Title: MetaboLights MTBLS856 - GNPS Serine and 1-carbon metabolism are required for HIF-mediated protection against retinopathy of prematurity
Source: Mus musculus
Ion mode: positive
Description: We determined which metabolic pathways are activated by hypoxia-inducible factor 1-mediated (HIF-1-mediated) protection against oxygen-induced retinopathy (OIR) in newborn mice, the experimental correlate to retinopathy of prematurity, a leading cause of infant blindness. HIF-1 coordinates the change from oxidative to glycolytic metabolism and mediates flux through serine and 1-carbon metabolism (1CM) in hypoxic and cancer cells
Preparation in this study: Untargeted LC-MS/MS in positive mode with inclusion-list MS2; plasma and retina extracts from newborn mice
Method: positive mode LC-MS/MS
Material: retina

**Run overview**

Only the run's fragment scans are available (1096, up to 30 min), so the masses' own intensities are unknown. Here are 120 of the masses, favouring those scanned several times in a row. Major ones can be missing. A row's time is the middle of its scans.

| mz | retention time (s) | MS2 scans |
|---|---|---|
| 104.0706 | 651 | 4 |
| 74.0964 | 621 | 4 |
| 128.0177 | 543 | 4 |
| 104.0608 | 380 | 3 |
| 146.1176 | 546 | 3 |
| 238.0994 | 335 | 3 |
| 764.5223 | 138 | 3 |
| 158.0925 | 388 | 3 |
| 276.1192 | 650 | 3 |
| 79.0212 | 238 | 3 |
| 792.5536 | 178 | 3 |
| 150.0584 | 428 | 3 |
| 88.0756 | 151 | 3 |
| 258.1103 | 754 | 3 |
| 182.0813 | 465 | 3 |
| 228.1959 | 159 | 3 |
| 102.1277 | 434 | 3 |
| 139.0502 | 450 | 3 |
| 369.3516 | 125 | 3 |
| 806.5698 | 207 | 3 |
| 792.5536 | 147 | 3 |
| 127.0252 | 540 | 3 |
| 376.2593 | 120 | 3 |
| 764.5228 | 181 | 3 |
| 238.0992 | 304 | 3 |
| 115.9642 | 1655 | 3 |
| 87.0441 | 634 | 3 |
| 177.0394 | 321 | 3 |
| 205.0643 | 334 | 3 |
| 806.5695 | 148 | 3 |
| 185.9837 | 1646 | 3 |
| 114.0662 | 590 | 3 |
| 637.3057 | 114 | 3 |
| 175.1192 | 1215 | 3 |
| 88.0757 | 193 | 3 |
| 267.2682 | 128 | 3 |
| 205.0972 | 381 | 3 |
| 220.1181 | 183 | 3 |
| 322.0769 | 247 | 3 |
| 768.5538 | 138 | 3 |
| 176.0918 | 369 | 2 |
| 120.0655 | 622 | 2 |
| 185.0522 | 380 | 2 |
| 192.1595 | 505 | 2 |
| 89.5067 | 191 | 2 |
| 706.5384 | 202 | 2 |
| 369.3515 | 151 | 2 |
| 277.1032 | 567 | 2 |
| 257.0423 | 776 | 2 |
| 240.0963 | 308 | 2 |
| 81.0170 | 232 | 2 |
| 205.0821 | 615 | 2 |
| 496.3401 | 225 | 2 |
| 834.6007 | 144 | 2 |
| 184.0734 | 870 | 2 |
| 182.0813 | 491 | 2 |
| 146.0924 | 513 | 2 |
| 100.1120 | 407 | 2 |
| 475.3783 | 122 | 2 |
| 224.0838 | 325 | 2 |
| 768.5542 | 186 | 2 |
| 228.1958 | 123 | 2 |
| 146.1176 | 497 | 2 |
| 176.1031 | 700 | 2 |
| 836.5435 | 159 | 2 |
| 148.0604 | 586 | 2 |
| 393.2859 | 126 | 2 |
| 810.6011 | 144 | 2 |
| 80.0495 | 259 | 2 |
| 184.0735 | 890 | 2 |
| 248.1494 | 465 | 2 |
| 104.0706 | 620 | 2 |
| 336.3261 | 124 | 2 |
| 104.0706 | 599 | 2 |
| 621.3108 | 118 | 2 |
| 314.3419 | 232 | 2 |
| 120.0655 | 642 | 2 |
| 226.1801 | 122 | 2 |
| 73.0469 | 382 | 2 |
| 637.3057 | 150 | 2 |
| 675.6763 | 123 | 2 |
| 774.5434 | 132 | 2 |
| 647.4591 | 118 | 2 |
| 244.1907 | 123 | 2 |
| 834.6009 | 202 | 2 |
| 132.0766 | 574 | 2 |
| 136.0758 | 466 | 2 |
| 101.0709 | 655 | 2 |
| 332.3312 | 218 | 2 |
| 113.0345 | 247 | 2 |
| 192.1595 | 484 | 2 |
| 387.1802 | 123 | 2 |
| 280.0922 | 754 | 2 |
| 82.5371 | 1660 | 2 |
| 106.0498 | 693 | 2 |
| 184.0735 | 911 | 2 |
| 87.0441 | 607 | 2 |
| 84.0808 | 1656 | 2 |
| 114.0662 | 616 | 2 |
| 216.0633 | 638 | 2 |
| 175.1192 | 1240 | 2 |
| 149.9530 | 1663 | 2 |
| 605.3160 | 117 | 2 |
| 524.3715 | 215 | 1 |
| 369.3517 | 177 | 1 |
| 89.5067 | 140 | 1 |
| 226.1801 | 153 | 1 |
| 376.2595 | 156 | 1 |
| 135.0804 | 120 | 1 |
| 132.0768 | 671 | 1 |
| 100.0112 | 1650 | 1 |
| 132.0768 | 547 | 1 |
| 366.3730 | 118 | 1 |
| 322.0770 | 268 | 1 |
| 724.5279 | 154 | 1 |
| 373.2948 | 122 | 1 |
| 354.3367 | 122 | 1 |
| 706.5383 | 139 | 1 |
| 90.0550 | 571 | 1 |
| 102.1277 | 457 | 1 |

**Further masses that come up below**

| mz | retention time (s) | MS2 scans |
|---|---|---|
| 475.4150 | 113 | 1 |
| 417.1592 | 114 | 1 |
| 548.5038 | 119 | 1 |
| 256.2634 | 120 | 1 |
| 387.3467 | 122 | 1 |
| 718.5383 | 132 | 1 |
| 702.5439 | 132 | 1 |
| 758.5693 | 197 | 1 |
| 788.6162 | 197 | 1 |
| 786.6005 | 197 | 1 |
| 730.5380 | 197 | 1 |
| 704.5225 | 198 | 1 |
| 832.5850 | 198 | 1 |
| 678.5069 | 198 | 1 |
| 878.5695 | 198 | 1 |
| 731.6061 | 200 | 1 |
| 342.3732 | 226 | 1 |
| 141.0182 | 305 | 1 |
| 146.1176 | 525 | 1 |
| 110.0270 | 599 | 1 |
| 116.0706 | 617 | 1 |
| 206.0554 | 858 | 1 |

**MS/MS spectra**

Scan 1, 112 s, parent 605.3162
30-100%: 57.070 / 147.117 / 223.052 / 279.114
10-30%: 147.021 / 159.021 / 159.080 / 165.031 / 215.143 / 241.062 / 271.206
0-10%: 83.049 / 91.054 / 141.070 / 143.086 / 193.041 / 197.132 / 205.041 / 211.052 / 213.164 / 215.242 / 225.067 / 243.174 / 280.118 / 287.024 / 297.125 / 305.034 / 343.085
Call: Neutral formula C33H50O6P2 ([M+H]+); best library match Bis (2,4-di-tert-butylphenyl) pentaerythritol diphosphite, SMILES CC(C)(C)c1ccc(OP2OCC3(CO2)COP(Oc2ccc(C(C)(C)C)cc2C(C)(C)C)OC3)c(C(C)(C)C)c1.
Peak assignments: 57.070 C4H9+ (piece *C(C)(C)C) | 83.049 C5H7O+ | 91.054 C7H7+ | 141.070 C11H9+ | 143.086 C11H11+ | 147.021 C5H8O3P+ | 147.117 C11H15+ | 159.021 C6H8O3P+ | 159.080 C11H11O+ | 197.132 C15H17+ | 211.052 C10H12O3P+ | 213.164 C16H21+ | 215.143 C15H19O+ | 223.052 C11H12O3P+ | 225.067 C11H14O3P+ | 243.174 C17H23O+ | 271.206 C19H27O+ | 279.114 C15H20O3P+ | 343.085 C15H21O5P2+

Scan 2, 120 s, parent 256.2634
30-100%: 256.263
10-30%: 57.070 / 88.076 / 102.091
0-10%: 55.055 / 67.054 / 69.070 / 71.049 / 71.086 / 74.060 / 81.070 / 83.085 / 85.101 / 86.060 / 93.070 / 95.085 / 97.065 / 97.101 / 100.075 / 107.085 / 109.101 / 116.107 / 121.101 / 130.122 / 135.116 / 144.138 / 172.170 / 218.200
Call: [M+H]+ of Palmitamide (C16H33NO); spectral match. CCCCCCCCCCCCCCCC(N)=O Lipid shorthand: FA 16:0 amide. Branching and double-bond position are not determined by this spectrum. (Fatty Acyls).
Peak assignments: 55.055 C4H7+ | 57.070 C4H9+ loss of C12H25NO | 69.070 C5H9+ loss of C11H25NO | 71.049 C4H7O+ loss of C12H27N | 71.086 C5H11+ loss of C11H23NO | 74.060 C3H8NO+ loss of C13H26 | 81.070 C6H9+ | 83.085 C6H11+ loss of C10H23NO | 85.101 C6H13+ loss of C10H21NO | 86.060 C4H8NO+ loss of C12H26 | 88.076 C4H10NO+ loss of C12H24 | 95.085 C7H11+ | 97.101 C7H13+ loss of C9H21NO | 100.075 C5H10NO+ loss of C11H24 | 102.091 C5H12NO+ loss of C11H22 | 109.101 C8H13+ | 116.107 C6H14NO+ loss of C10H20 | 121.101 C9H13+ | 130.122 C7H16NO+ loss of C9H18 | 144.138 C8H18NO+ loss of C8H16 | 172.170 C10H22NO+ loss of C6H12 | 256.263 C16H34NO+ precursor

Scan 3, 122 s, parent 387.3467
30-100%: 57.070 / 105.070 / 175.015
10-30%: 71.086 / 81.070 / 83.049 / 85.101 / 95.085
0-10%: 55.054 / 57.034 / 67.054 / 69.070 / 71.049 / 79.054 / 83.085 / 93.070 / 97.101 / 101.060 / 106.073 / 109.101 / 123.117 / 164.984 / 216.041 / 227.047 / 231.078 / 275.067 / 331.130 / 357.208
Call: Likely the lipid MG 20:0 (C23H46O4, [M+H]+). This scan alone may not settle the call.
Peak assignments: 55.054 C4H7+ | 57.034 C3H5O+ | 57.070 C4H9+ | 67.054 C5H7+ | 69.070 C5H9+ | 71.049 C4H7O+ | 71.086 C5H11+ | 81.070 C6H9+ | 83.049 C5H7O+ | 83.085 C6H11+ | 85.101 C6H13+ | 95.085 C7H11+ | 97.101 C7H13+ | 101.060 C5H9O2+ | 105.070 C8H9+ | 109.101 C8H13+

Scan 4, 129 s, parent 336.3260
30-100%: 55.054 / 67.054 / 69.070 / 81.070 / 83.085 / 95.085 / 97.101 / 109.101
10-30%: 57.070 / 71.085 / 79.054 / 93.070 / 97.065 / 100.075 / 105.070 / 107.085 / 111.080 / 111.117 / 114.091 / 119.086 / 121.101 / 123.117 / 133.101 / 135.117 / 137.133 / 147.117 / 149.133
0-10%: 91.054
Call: A weak lead: FA 22:2 amide, C22H41NO, [M+H]+.
Peak assignments: 55.054 C4H7+ | 57.070 C4H9+ | 67.054 C5H7+ | 69.070 C5H9+ | 71.085 C5H11+ | 79.054 C6H7+ | 81.070 C6H9+ | 83.085 C6H11+ | 91.054 C7H7+ | 93.070 C7H9+ | 95.085 C7H11+ | 97.065 C6H9O+ | 97.101 C7H13+ | 100.075 C5H10NO+ | 105.070 C8H9+ | 107.085 C8H11+ | 109.101 C8H13+ | 111.080 C7H11O+ | 111.117 C8H15+ | 114.091 C6H12NO+ | 119.086 C9H11+ | 121.101 C9H13+ | 123.117 C9H15+ | 133.101 C10H13+ | 135.117 C10H15+ | 137.133 C10H17+ loss of C12H25NO | 147.117 C11H15+ | 149.133 C11H17+ loss of C11H25NO

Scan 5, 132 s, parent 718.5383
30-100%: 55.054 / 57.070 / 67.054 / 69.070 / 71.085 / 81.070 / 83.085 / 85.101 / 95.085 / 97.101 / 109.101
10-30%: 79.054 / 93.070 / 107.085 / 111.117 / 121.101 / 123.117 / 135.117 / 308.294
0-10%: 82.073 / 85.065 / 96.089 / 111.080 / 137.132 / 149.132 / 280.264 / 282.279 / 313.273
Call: [M+H]+ of PE 34:1, C39H76NO8P.
Peak assignments: 55.054 C4H7+ | 57.070 C4H9+ | 67.054 C5H7+ | 69.070 C5H9+ | 71.085 C5H11+ | 79.054 C6H7+ | 81.070 C6H9+ | 83.085 C6H11+ | 85.065 C5H9O+ | 85.101 C6H13+ | 93.070 C7H9+ | 95.085 C7H11+ | 97.101 C7H13+ | 107.085 C8H11+ | 109.101 C8H13+ | 111.080 C7H11O+ | 111.117 C8H15+ | 121.101 C9H13+ | 123.117 C9H15+ | 135.117 C10H15+ | 137.132 C10H17+ | 149.132 C11H17+ | 282.279 C18H36NO+ | 308.294 C20H38NO+ | 313.273 C19H37O3+

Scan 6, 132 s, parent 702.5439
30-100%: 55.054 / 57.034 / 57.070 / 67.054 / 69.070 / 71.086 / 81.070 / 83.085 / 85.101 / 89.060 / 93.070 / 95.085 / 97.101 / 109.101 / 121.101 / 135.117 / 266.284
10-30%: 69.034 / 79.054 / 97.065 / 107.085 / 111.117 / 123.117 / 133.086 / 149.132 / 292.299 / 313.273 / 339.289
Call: Likely the lipid PE O-34:2 (C39H76NO7P, [M+H]+).
Peak assignments: 55.054 C4H7+ | 57.034 C3H5O+ | 57.070 C4H9+ | 67.054 C5H7+ | 69.034 C4H5O+ | 69.070 C5H9+ | 71.086 C5H11+ | 79.054 C6H7+ | 81.070 C6H9+ | 83.085 C6H11+ | 85.101 C6H13+ | 93.070 C7H9+ | 95.085 C7H11+ | 97.065 C6H9O+ | 97.101 C7H13+ | 107.085 C8H11+ | 109.101 C8H13+ | 111.117 C8H15+ | 121.101 C9H13+ | 123.117 C9H15+ | 135.117 C10H15+ | 149.132 C11H17+ | 266.284 C18H36N+ | 292.299 C20H38N+ | 313.273 C19H37O3+ | 339.289 C21H39O3+

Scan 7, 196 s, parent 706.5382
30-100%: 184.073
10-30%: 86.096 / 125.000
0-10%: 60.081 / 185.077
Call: Fragments are those of a phosphatidylcholine. Mass fits PC 30:0, C38H76NO8P, as [M+H]+.
Peak assignments: 60.081 C3H10N+ | 86.096 C5H12N+ | 125.000 C2H6O4P+ | 184.073 C5H15NO4P+

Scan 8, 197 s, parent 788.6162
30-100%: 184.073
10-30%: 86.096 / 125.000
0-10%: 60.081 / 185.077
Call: PC 36:1, C44H86NO8P, [M+H]+; phosphatidylcholine by its class-specific fragments.
Peak assignments: 60.081 C3H10N+ | 86.096 C5H12N+ | 125.000 C2H6O4P+ | 184.073 C5H15NO4P+

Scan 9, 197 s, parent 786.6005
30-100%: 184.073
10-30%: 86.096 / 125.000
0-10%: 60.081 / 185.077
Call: [M+H]+ of PC 36:2, C44H84NO8P (rule-based lipid annotation).
Peak assignments: 60.081 C3H10N+ | 86.096 C5H12N+ | 125.000 C2H6O4P+ | 184.073 C5H15NO4P+

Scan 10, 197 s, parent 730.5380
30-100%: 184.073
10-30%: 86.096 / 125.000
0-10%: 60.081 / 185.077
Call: Lipid: PC 32:2 (C40H76NO8P, [M+H]+). Sum composition; the individual chains are not resolved.
Peak assignments: 60.081 C3H10N+ | 86.096 C5H12N+ | 125.000 C2H6O4P+ | 184.073 C5H15NO4P+

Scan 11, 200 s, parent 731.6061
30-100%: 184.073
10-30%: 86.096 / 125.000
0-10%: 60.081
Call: Fragments are those of a sphingomyelin. Mass fits SM 36:1;O2, C41H83N2O6P, as [M+H]+. Sum composition; the individual chains are not resolved.
Peak assignments: 60.081 C3H10N+ | 86.096 C5H12N+ | 125.000 C2H6O4P+ | 184.073 C5H15NO4P+

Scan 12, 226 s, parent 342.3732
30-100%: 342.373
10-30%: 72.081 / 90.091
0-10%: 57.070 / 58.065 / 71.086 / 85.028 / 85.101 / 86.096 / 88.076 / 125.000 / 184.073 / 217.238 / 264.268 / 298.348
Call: [M]+ of C22H48NO; a weak lead is 2-hydroxyethyl-dimethyl-octadecylazanium, CCCCCCCCCCCCCCCCCC[N+](C)(C)CCO or something close to it. Class: Organonitrogen compounds.
Peak assignments: 57.070 C4H9+ | 71.086 C5H11+ | 72.081 C4H10N+ | 85.101 C6H13+ | 86.096 C5H12N+ | 88.076 C4H10NO+ | 90.091 C4H12NO+ | 342.373 C22H48NO+ precursor

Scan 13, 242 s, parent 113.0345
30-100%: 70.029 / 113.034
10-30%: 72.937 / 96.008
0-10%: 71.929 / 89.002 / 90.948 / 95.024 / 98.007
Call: Putatively Uracil (C4H4N2O2, [M+H]+): [nH]1ccc(=O)[nH]c1=O. Belongs to Organoheterocyclic compounds > Diazines.
Peak assignments: 70.029 C3H4NO+ loss of HNCO | 95.024 C4H3N2O+ loss of H2O | 96.008 C4H2NO2+ loss of NH3 | 113.034 C4H5N2O2+ precursor

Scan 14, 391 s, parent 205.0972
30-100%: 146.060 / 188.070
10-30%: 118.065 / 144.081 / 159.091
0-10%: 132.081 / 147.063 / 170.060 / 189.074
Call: [M+H]+ of Tryptophan (C11H12N2O2); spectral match. NC(Cc1c[nH]c2ccccc12)C(=O)O. (Organoheterocyclic compounds / Indoles and derivatives).
Peak assignments: 118.065 C8H8N+ (piece *c1c[nH]c2ccccc12) | 132.081 C9H10N+ (piece *Cc1c[nH]c2ccccc12) | 144.081 C10H10N+ loss of CH3NO2 | 146.060 C9H8NO+ loss of C2H5NO | 159.091 C10H11N2+ tryptophan immonium | 170.060 C11H8NO+ loss of H2O + NH3 | 188.070 C11H10NO2+ loss of NH3

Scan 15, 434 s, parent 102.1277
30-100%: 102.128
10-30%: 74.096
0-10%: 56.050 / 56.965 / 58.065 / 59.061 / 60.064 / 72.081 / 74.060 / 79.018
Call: [M+H]+ of C6H15N, probably Triethylamine, CCN(CC)CC. Class: Organonitrogen compounds.
Chance of each structure for C6H15N [M+H]+: 0.75 Triethylamine, CCN(CC)CC | 0.25 not listed
Peak assignments: 58.065 C3H8N+ loss of C3H8 | 72.081 C4H10N+ loss of C2H6 | 74.096 C4H12N+ loss of C2H4 | 102.128 C6H16N+ precursor

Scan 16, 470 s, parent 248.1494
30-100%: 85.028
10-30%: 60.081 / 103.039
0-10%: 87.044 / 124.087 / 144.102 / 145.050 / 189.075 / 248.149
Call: [M+H]+ of CAR 4:0;O, C11H21NO5; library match, given at the level the spectrum supports. Compound class: acylcarnitine.
Peak assignments: 60.081 C3H10N+ loss of C8H12O5 | 85.028 C4H5O2+ loss of C7H17NO3 | 103.039 C4H7O3+ loss of C7H15NO2 | 144.102 C7H14NO2+ loss of C4H8O3 | 189.075 C8H13O5+ loss of C3H9N | 248.149 C11H22NO5+ precursor

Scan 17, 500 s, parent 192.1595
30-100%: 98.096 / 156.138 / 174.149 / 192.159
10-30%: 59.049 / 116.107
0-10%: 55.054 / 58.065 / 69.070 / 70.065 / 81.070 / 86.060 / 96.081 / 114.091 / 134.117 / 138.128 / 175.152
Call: C9H21NO3, seen as [M+H]+. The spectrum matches Triisopropanolamine, CC(O)CN(CC(C)O)CC(C)O (MSI level 2).
Peak assignments: 59.049 C3H7O+ loss of C6H15NO2 | 81.070 C6H9+ | 96.081 C6H10N+ | 98.096 C6H12N+ | 114.091 C6H12NO+ | 116.107 C6H14NO+ loss of C3H8O2 | 138.128 C9H16N+ loss of 3 H2O | 156.138 C9H18NO+ loss of 2 H2O | 174.149 C9H20NO2+ loss of H2O | 192.159 C9H22NO3+ precursor

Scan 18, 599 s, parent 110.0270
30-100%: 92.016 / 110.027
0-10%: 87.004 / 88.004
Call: Tentatively Hypotaurine, NCCS(=O)O (C2H7NO2S, [M+H]+).
Chance of each structure for C2H7NO2S [M+H]+: 0.70 Hypotaurine, NCCS(=O)O | 0.06 CN(C)[SH](=O)=O | 0.24 not listed
Peak assignments: 92.016 C2H6NOS+ loss of H2O | 110.027 C2H8NO2S+ precursor

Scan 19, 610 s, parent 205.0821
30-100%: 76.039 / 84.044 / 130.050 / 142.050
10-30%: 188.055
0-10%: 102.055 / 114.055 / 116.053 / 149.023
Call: [M+H]+ of Glutamylglycine (C7H12N2O5); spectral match. NC(CCC(=O)NCC(=O)O)C(=O)O No standard was run, so an isomer is possible. Class: Organic acids and derivatives / Carboxylic acids and derivatives.
Peak assignments: 76.039 C2H6NO2+ loss of C5H7NO3 | 84.044 C4H6NO+ loss of C3H7NO4 | 102.055 C4H8NO2+ (piece *CCC(N)C(=O)O) | 114.055 C5H8NO2+ loss of C2H5NO3 | 130.050 C5H8NO3+ loss of C2H5NO2 | 142.050 C6H8NO3+ loss of CH5NO2 | 188.055 C7H10NO5+ loss of NH3

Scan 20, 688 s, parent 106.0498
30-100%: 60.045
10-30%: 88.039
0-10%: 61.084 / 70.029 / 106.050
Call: Best structure, with high confidence: SERINE, NC(CO)C(=O)O (C3H7NO3, [M+H]+). Class: Carboxylic acids and derivatives.
Chance of each structure for C3H7NO3 [M+H]+: 0.92 SERINE, NC(CO)C(=O)O | 0.08 not listed
Peak assignments: 60.045 C2H6NO+ loss of CH2O2 | 70.029 C3H4NO+ loss of 2 H2O | 88.039 C3H6NO2+ loss of H2O | 106.050 C3H8NO3+ precursor

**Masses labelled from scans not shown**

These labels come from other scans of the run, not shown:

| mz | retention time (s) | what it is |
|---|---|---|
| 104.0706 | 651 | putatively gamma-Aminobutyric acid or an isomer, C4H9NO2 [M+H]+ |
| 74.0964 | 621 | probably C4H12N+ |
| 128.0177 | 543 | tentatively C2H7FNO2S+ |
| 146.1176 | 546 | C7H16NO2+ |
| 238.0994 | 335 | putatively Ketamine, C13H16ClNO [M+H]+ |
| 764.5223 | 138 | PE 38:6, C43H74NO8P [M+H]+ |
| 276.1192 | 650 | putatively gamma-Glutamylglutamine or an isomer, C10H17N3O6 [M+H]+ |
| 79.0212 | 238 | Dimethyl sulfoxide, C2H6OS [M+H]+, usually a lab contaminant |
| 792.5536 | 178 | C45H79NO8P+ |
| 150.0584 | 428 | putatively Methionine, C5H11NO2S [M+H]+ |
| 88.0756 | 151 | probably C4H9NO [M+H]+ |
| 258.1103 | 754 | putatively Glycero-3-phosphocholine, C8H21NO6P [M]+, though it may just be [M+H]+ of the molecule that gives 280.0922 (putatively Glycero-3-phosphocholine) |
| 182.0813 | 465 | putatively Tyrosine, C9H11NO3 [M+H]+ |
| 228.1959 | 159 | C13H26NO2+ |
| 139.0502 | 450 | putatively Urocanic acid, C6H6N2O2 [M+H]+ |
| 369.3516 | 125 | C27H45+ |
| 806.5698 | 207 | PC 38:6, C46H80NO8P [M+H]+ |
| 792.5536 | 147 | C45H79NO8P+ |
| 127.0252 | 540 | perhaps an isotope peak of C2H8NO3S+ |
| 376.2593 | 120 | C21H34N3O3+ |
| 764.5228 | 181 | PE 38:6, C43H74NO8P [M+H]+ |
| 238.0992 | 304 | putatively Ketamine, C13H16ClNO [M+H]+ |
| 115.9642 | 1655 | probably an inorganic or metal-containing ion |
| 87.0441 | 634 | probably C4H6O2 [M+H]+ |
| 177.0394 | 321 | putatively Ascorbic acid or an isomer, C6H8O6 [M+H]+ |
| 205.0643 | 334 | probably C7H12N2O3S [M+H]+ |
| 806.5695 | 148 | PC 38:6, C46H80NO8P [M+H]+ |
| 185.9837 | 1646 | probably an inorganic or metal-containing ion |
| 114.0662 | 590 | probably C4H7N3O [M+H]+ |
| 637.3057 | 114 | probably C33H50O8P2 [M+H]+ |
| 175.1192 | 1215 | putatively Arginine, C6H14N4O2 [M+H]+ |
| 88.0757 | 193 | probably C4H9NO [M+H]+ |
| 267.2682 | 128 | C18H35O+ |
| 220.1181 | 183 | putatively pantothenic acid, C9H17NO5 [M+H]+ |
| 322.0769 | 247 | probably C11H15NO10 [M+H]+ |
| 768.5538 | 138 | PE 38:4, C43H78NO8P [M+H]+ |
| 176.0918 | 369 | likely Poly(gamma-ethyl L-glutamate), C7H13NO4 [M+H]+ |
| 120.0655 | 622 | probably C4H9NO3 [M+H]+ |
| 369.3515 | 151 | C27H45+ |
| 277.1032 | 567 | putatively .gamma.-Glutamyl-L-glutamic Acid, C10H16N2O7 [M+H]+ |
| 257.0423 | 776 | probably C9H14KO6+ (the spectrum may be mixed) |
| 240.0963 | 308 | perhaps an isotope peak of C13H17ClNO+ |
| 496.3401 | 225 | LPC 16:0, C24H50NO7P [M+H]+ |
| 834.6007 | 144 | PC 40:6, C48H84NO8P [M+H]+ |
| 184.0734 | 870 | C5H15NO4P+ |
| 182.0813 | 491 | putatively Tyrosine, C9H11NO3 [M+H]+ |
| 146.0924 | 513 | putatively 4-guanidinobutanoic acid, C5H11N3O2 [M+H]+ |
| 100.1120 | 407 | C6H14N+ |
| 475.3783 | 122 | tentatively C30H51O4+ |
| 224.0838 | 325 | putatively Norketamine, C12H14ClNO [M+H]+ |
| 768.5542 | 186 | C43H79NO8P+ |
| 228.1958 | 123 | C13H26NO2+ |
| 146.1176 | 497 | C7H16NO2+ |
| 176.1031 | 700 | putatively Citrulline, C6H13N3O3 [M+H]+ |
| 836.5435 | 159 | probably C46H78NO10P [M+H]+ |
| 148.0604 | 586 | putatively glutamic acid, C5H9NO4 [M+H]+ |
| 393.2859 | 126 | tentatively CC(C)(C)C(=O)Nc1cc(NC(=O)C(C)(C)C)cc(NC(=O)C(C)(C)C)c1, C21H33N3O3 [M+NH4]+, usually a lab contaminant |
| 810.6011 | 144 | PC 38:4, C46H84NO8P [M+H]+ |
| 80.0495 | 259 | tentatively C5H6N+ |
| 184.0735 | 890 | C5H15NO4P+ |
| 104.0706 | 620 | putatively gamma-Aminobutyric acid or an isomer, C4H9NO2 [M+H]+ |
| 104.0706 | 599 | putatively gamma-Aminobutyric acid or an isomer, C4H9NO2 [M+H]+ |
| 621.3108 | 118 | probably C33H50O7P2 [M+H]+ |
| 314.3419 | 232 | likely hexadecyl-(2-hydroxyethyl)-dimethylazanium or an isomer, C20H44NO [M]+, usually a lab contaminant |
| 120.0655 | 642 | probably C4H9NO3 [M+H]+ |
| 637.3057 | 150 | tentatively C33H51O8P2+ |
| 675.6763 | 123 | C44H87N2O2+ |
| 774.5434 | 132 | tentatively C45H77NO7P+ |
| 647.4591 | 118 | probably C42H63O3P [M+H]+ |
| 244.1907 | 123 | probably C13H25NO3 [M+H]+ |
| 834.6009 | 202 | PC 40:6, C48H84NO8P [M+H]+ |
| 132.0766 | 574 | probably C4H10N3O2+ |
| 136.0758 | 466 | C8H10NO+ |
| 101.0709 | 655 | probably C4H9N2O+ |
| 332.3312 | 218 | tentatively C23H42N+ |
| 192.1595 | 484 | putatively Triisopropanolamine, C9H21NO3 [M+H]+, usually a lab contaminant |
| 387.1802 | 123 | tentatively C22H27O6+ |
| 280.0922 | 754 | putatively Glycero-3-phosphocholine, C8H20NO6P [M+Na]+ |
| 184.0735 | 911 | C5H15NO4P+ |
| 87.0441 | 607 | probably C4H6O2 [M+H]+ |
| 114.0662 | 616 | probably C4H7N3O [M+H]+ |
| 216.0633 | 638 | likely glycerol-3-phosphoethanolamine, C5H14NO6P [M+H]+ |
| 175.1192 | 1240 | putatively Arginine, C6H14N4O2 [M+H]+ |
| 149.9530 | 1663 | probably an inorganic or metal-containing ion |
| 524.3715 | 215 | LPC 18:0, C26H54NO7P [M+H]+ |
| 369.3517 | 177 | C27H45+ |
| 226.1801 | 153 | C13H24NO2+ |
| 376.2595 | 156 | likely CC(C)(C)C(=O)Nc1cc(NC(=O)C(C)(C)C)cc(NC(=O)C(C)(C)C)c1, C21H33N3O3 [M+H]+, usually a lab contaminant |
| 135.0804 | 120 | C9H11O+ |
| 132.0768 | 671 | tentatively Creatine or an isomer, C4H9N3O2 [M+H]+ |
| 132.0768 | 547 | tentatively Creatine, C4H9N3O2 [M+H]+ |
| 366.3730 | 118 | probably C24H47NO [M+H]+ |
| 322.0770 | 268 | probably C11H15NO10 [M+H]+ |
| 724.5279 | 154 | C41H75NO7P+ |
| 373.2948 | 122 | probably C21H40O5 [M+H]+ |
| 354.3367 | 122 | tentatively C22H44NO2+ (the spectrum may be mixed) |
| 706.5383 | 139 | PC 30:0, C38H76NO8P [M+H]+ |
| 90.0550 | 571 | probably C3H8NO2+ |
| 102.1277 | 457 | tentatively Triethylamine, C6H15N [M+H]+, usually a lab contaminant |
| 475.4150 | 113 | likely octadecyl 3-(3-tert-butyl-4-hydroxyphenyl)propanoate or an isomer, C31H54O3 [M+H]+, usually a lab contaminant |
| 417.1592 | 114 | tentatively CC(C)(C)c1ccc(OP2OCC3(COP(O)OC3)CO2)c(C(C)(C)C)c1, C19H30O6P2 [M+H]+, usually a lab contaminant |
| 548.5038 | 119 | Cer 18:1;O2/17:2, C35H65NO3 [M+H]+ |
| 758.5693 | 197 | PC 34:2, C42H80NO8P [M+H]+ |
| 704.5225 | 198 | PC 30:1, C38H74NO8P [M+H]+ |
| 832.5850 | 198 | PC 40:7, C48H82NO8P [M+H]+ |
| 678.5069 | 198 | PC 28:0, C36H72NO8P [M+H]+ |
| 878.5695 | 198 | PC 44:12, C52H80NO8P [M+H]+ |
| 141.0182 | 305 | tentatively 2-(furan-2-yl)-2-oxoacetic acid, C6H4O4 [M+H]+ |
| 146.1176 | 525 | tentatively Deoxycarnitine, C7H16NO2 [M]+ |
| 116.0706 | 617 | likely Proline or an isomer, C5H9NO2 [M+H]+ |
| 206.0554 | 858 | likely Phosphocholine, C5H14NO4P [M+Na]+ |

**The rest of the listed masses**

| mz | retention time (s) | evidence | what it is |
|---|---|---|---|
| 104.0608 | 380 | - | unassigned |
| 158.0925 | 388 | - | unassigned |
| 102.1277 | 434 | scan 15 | likely Triethylamine, C6H15N [M+H]+, usually a lab contaminant |
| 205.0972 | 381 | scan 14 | putatively Tryptophan, C11H12N2O2 [M+H]+ |
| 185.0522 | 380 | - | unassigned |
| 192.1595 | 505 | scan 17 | putatively Triisopropanolamine, C9H21NO3 [M+H]+, usually a lab contaminant |
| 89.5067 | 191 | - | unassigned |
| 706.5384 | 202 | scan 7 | PC 30:0, C38H76NO8P [M+H]+ |
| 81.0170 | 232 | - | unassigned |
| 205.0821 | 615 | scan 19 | putatively Glutamylglycine, C7H12N2O5 [M+H]+ |
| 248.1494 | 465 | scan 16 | putatively CAR 4:0;O, C11H21NO5 [M+H]+ |
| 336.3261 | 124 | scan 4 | tentatively FA 22:2 amide, C22H41NO [M+H]+, usually a lab contaminant |
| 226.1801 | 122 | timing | probably [M+H-H2O]+ of the molecule that gives 244.1907 (C13H25NO3) |
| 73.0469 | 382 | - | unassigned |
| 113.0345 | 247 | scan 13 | putatively Uracil, C4H4N2O2 [M+H]+ |
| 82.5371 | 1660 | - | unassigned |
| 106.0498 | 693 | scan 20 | SERINE, C3H7NO3 [M+H]+ |
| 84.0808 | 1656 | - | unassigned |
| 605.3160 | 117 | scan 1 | putatively Bis (2,4-di-tert-butylphenyl) pentaerythritol diphosphite, C33H50O6P2 [M+H]+, usually a lab contaminant |
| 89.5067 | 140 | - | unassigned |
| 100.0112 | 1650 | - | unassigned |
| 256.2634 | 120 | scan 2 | putatively Palmitamide or an isomer, C16H33NO [M+H]+, usually a lab contaminant |
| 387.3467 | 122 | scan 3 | likely MG 20:0, C23H46O4 [M+H]+ |
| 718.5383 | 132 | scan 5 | PE 34:1, C39H76NO8P [M+H]+ |
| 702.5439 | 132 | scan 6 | likely PE O-34:2, C39H76NO7P [M+H]+ |
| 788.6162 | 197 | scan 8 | PC 36:1, C44H86NO8P [M+H]+ |
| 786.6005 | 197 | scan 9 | PC 36:2, C44H84NO8P [M+H]+ |
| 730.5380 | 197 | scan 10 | PC 32:2, C40H76NO8P [M+H]+ |
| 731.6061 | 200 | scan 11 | SM 36:1;O2, C41H83N2O6P [M+H]+ |
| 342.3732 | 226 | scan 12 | tentatively 2-hydroxyethyl-dimethyl-octadecylazanium or an isomer, C22H48NO [M]+, usually a lab contaminant |
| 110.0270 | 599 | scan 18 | tentatively Hypotaurine, C2H7NO2S [M+H]+ |

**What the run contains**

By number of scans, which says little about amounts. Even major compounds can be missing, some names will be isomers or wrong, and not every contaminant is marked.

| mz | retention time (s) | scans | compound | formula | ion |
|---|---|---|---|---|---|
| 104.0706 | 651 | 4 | putatively gamma-Aminobutyric acid or an isomer | C4H9NO2 | [M+H]+ |
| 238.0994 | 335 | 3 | putatively Ketamine | C13H16ClNO | [M+H]+ |
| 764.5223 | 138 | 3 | PE 38:6 | C43H74NO8P | [M+H]+ |
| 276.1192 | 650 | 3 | putatively gamma-Glutamylglutamine or an isomer | C10H17N3O6 | [M+H]+ |
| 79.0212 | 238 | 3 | Dimethyl sulfoxide, usually a lab contaminant | C2H6OS | [M+H]+ |
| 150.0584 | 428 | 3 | putatively Methionine | C5H11NO2S | [M+H]+ |
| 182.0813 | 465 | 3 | putatively Tyrosine | C9H11NO3 | [M+H]+ |
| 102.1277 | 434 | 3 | likely Triethylamine, usually a lab contaminant | C6H15N | [M+H]+ |
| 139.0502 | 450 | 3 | putatively Urocanic acid | C6H6N2O2 | [M+H]+ |
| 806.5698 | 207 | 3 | PC 38:6 | C46H80NO8P | [M+H]+ |
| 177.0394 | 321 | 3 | putatively Ascorbic acid or an isomer | C6H8O6 | [M+H]+ |
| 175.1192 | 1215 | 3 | putatively Arginine | C6H14N4O2 | [M+H]+ |
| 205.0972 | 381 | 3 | putatively Tryptophan | C11H12N2O2 | [M+H]+ |
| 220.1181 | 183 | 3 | putatively pantothenic acid | C9H17NO5 | [M+H]+ |
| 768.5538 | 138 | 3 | PE 38:4 | C43H78NO8P | [M+H]+ |
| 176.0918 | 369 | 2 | likely Poly(gamma-ethyl L-glutamate) | C7H13NO4 | [M+H]+ |
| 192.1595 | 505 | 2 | putatively Triisopropanolamine, usually a lab contaminant | C9H21NO3 | [M+H]+ |
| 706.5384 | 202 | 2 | PC 30:0 | C38H76NO8P | [M+H]+ |
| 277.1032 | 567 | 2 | putatively .gamma.-Glutamyl-L-glutamic Acid | C10H16N2O7 | [M+H]+ |
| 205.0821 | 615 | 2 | putatively Glutamylglycine | C7H12N2O5 | [M+H]+ |
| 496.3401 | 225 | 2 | LPC 16:0 | C24H50NO7P | [M+H]+ |
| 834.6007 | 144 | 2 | PC 40:6 | C48H84NO8P | [M+H]+ |
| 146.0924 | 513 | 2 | putatively 4-guanidinobutanoic acid | C5H11N3O2 | [M+H]+ |
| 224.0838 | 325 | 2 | putatively Norketamine | C12H14ClNO | [M+H]+ |
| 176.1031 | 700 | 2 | putatively Citrulline | C6H13N3O3 | [M+H]+ |
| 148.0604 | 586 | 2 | putatively glutamic acid | C5H9NO4 | [M+H]+ |
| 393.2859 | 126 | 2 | tentatively CC(C)(C)C(=O)Nc1cc(NC(=O)C(C)(C)C)cc(NC(=O)C(C)(C)C)c1, usually a lab contaminant | C21H33N3O3 | [M+NH4]+ |
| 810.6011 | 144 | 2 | PC 38:4 | C46H84NO8P | [M+H]+ |
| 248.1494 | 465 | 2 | putatively CAR 4:0;O | C11H21NO5 | [M+H]+ |
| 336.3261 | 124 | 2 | tentatively FA 22:2 amide, usually a lab contaminant | C22H41NO | [M+H]+ |
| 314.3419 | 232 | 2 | likely hexadecyl-(2-hydroxyethyl)-dimethylazanium or an isomer, usually a lab contaminant | C20H44NO | [M]+ |
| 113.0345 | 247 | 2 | putatively Uracil | C4H4N2O2 | [M+H]+ |
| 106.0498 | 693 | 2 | SERINE | C3H7NO3 | [M+H]+ |
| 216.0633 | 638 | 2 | likely glycerol-3-phosphoethanolamine | C5H14NO6P | [M+H]+ |
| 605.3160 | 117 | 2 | putatively Bis (2,4-di-tert-butylphenyl) pentaerythritol diphosphite, usually a lab contaminant | C33H50O6P2 | [M+H]+ |
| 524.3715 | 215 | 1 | LPC 18:0 | C26H54NO7P | [M+H]+ |
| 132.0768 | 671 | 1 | tentatively Creatine or an isomer | C4H9N3O2 | [M+H]+ |
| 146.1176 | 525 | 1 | tentatively Deoxycarnitine | C7H16NO2 | [M]+ |
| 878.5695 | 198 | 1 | PC 44:12 | C52H80NO8P | [M+H]+ |
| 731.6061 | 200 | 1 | SM 36:1;O2 | C41H83N2O6P | [M+H]+ |
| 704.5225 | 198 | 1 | PC 30:1 | C38H74NO8P | [M+H]+ |
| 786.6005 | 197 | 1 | PC 36:2 | C44H84NO8P | [M+H]+ |
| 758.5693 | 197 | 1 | PC 34:2 | C42H80NO8P | [M+H]+ |
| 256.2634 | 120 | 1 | putatively Palmitamide or an isomer, usually a lab contaminant | C16H33NO | [M+H]+ |
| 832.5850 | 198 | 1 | PC 40:7 | C48H82NO8P | [M+H]+ |
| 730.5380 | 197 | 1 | PC 32:2 | C40H76NO8P | [M+H]+ |
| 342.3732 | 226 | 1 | tentatively 2-hydroxyethyl-dimethyl-octadecylazanium or an isomer, usually a lab contaminant | C22H48NO | [M]+ |
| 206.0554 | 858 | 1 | likely Phosphocholine | C5H14NO4P | [M+Na]+ |
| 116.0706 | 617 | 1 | likely Proline or an isomer | C5H9NO2 | [M+H]+ |
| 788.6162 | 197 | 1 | PC 36:1 | C44H86NO8P | [M+H]+ |
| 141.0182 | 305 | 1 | tentatively 2-(furan-2-yl)-2-oxoacetic acid | C6H4O4 | [M+H]+ |
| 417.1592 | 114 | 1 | tentatively CC(C)(C)c1ccc(OP2OCC3(COP(O)OC3)CO2)c(C(C)(C)C)c1, usually a lab contaminant | C19H30O6P2 | [M+H]+ |
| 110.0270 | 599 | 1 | tentatively Hypotaurine | C2H7NO2S | [M+H]+ |
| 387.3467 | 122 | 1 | likely MG 20:0 | C23H46O4 | [M+H]+ |
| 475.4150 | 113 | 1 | likely octadecyl 3-(3-tert-butyl-4-hydroxyphenyl)propanoate or an isomer, usually a lab contaminant | C31H54O3 | [M+H]+ |
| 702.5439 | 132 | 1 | likely PE O-34:2 | C39H76NO7P | [M+H]+ |
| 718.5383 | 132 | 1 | PE 34:1 | C39H76NO8P | [M+H]+ |
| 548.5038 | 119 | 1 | Cer 18:1;O2/17:2 | C35H65NO3 | [M+H]+ |
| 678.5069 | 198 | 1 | PC 28:0 | C36H72NO8P | [M+H]+ |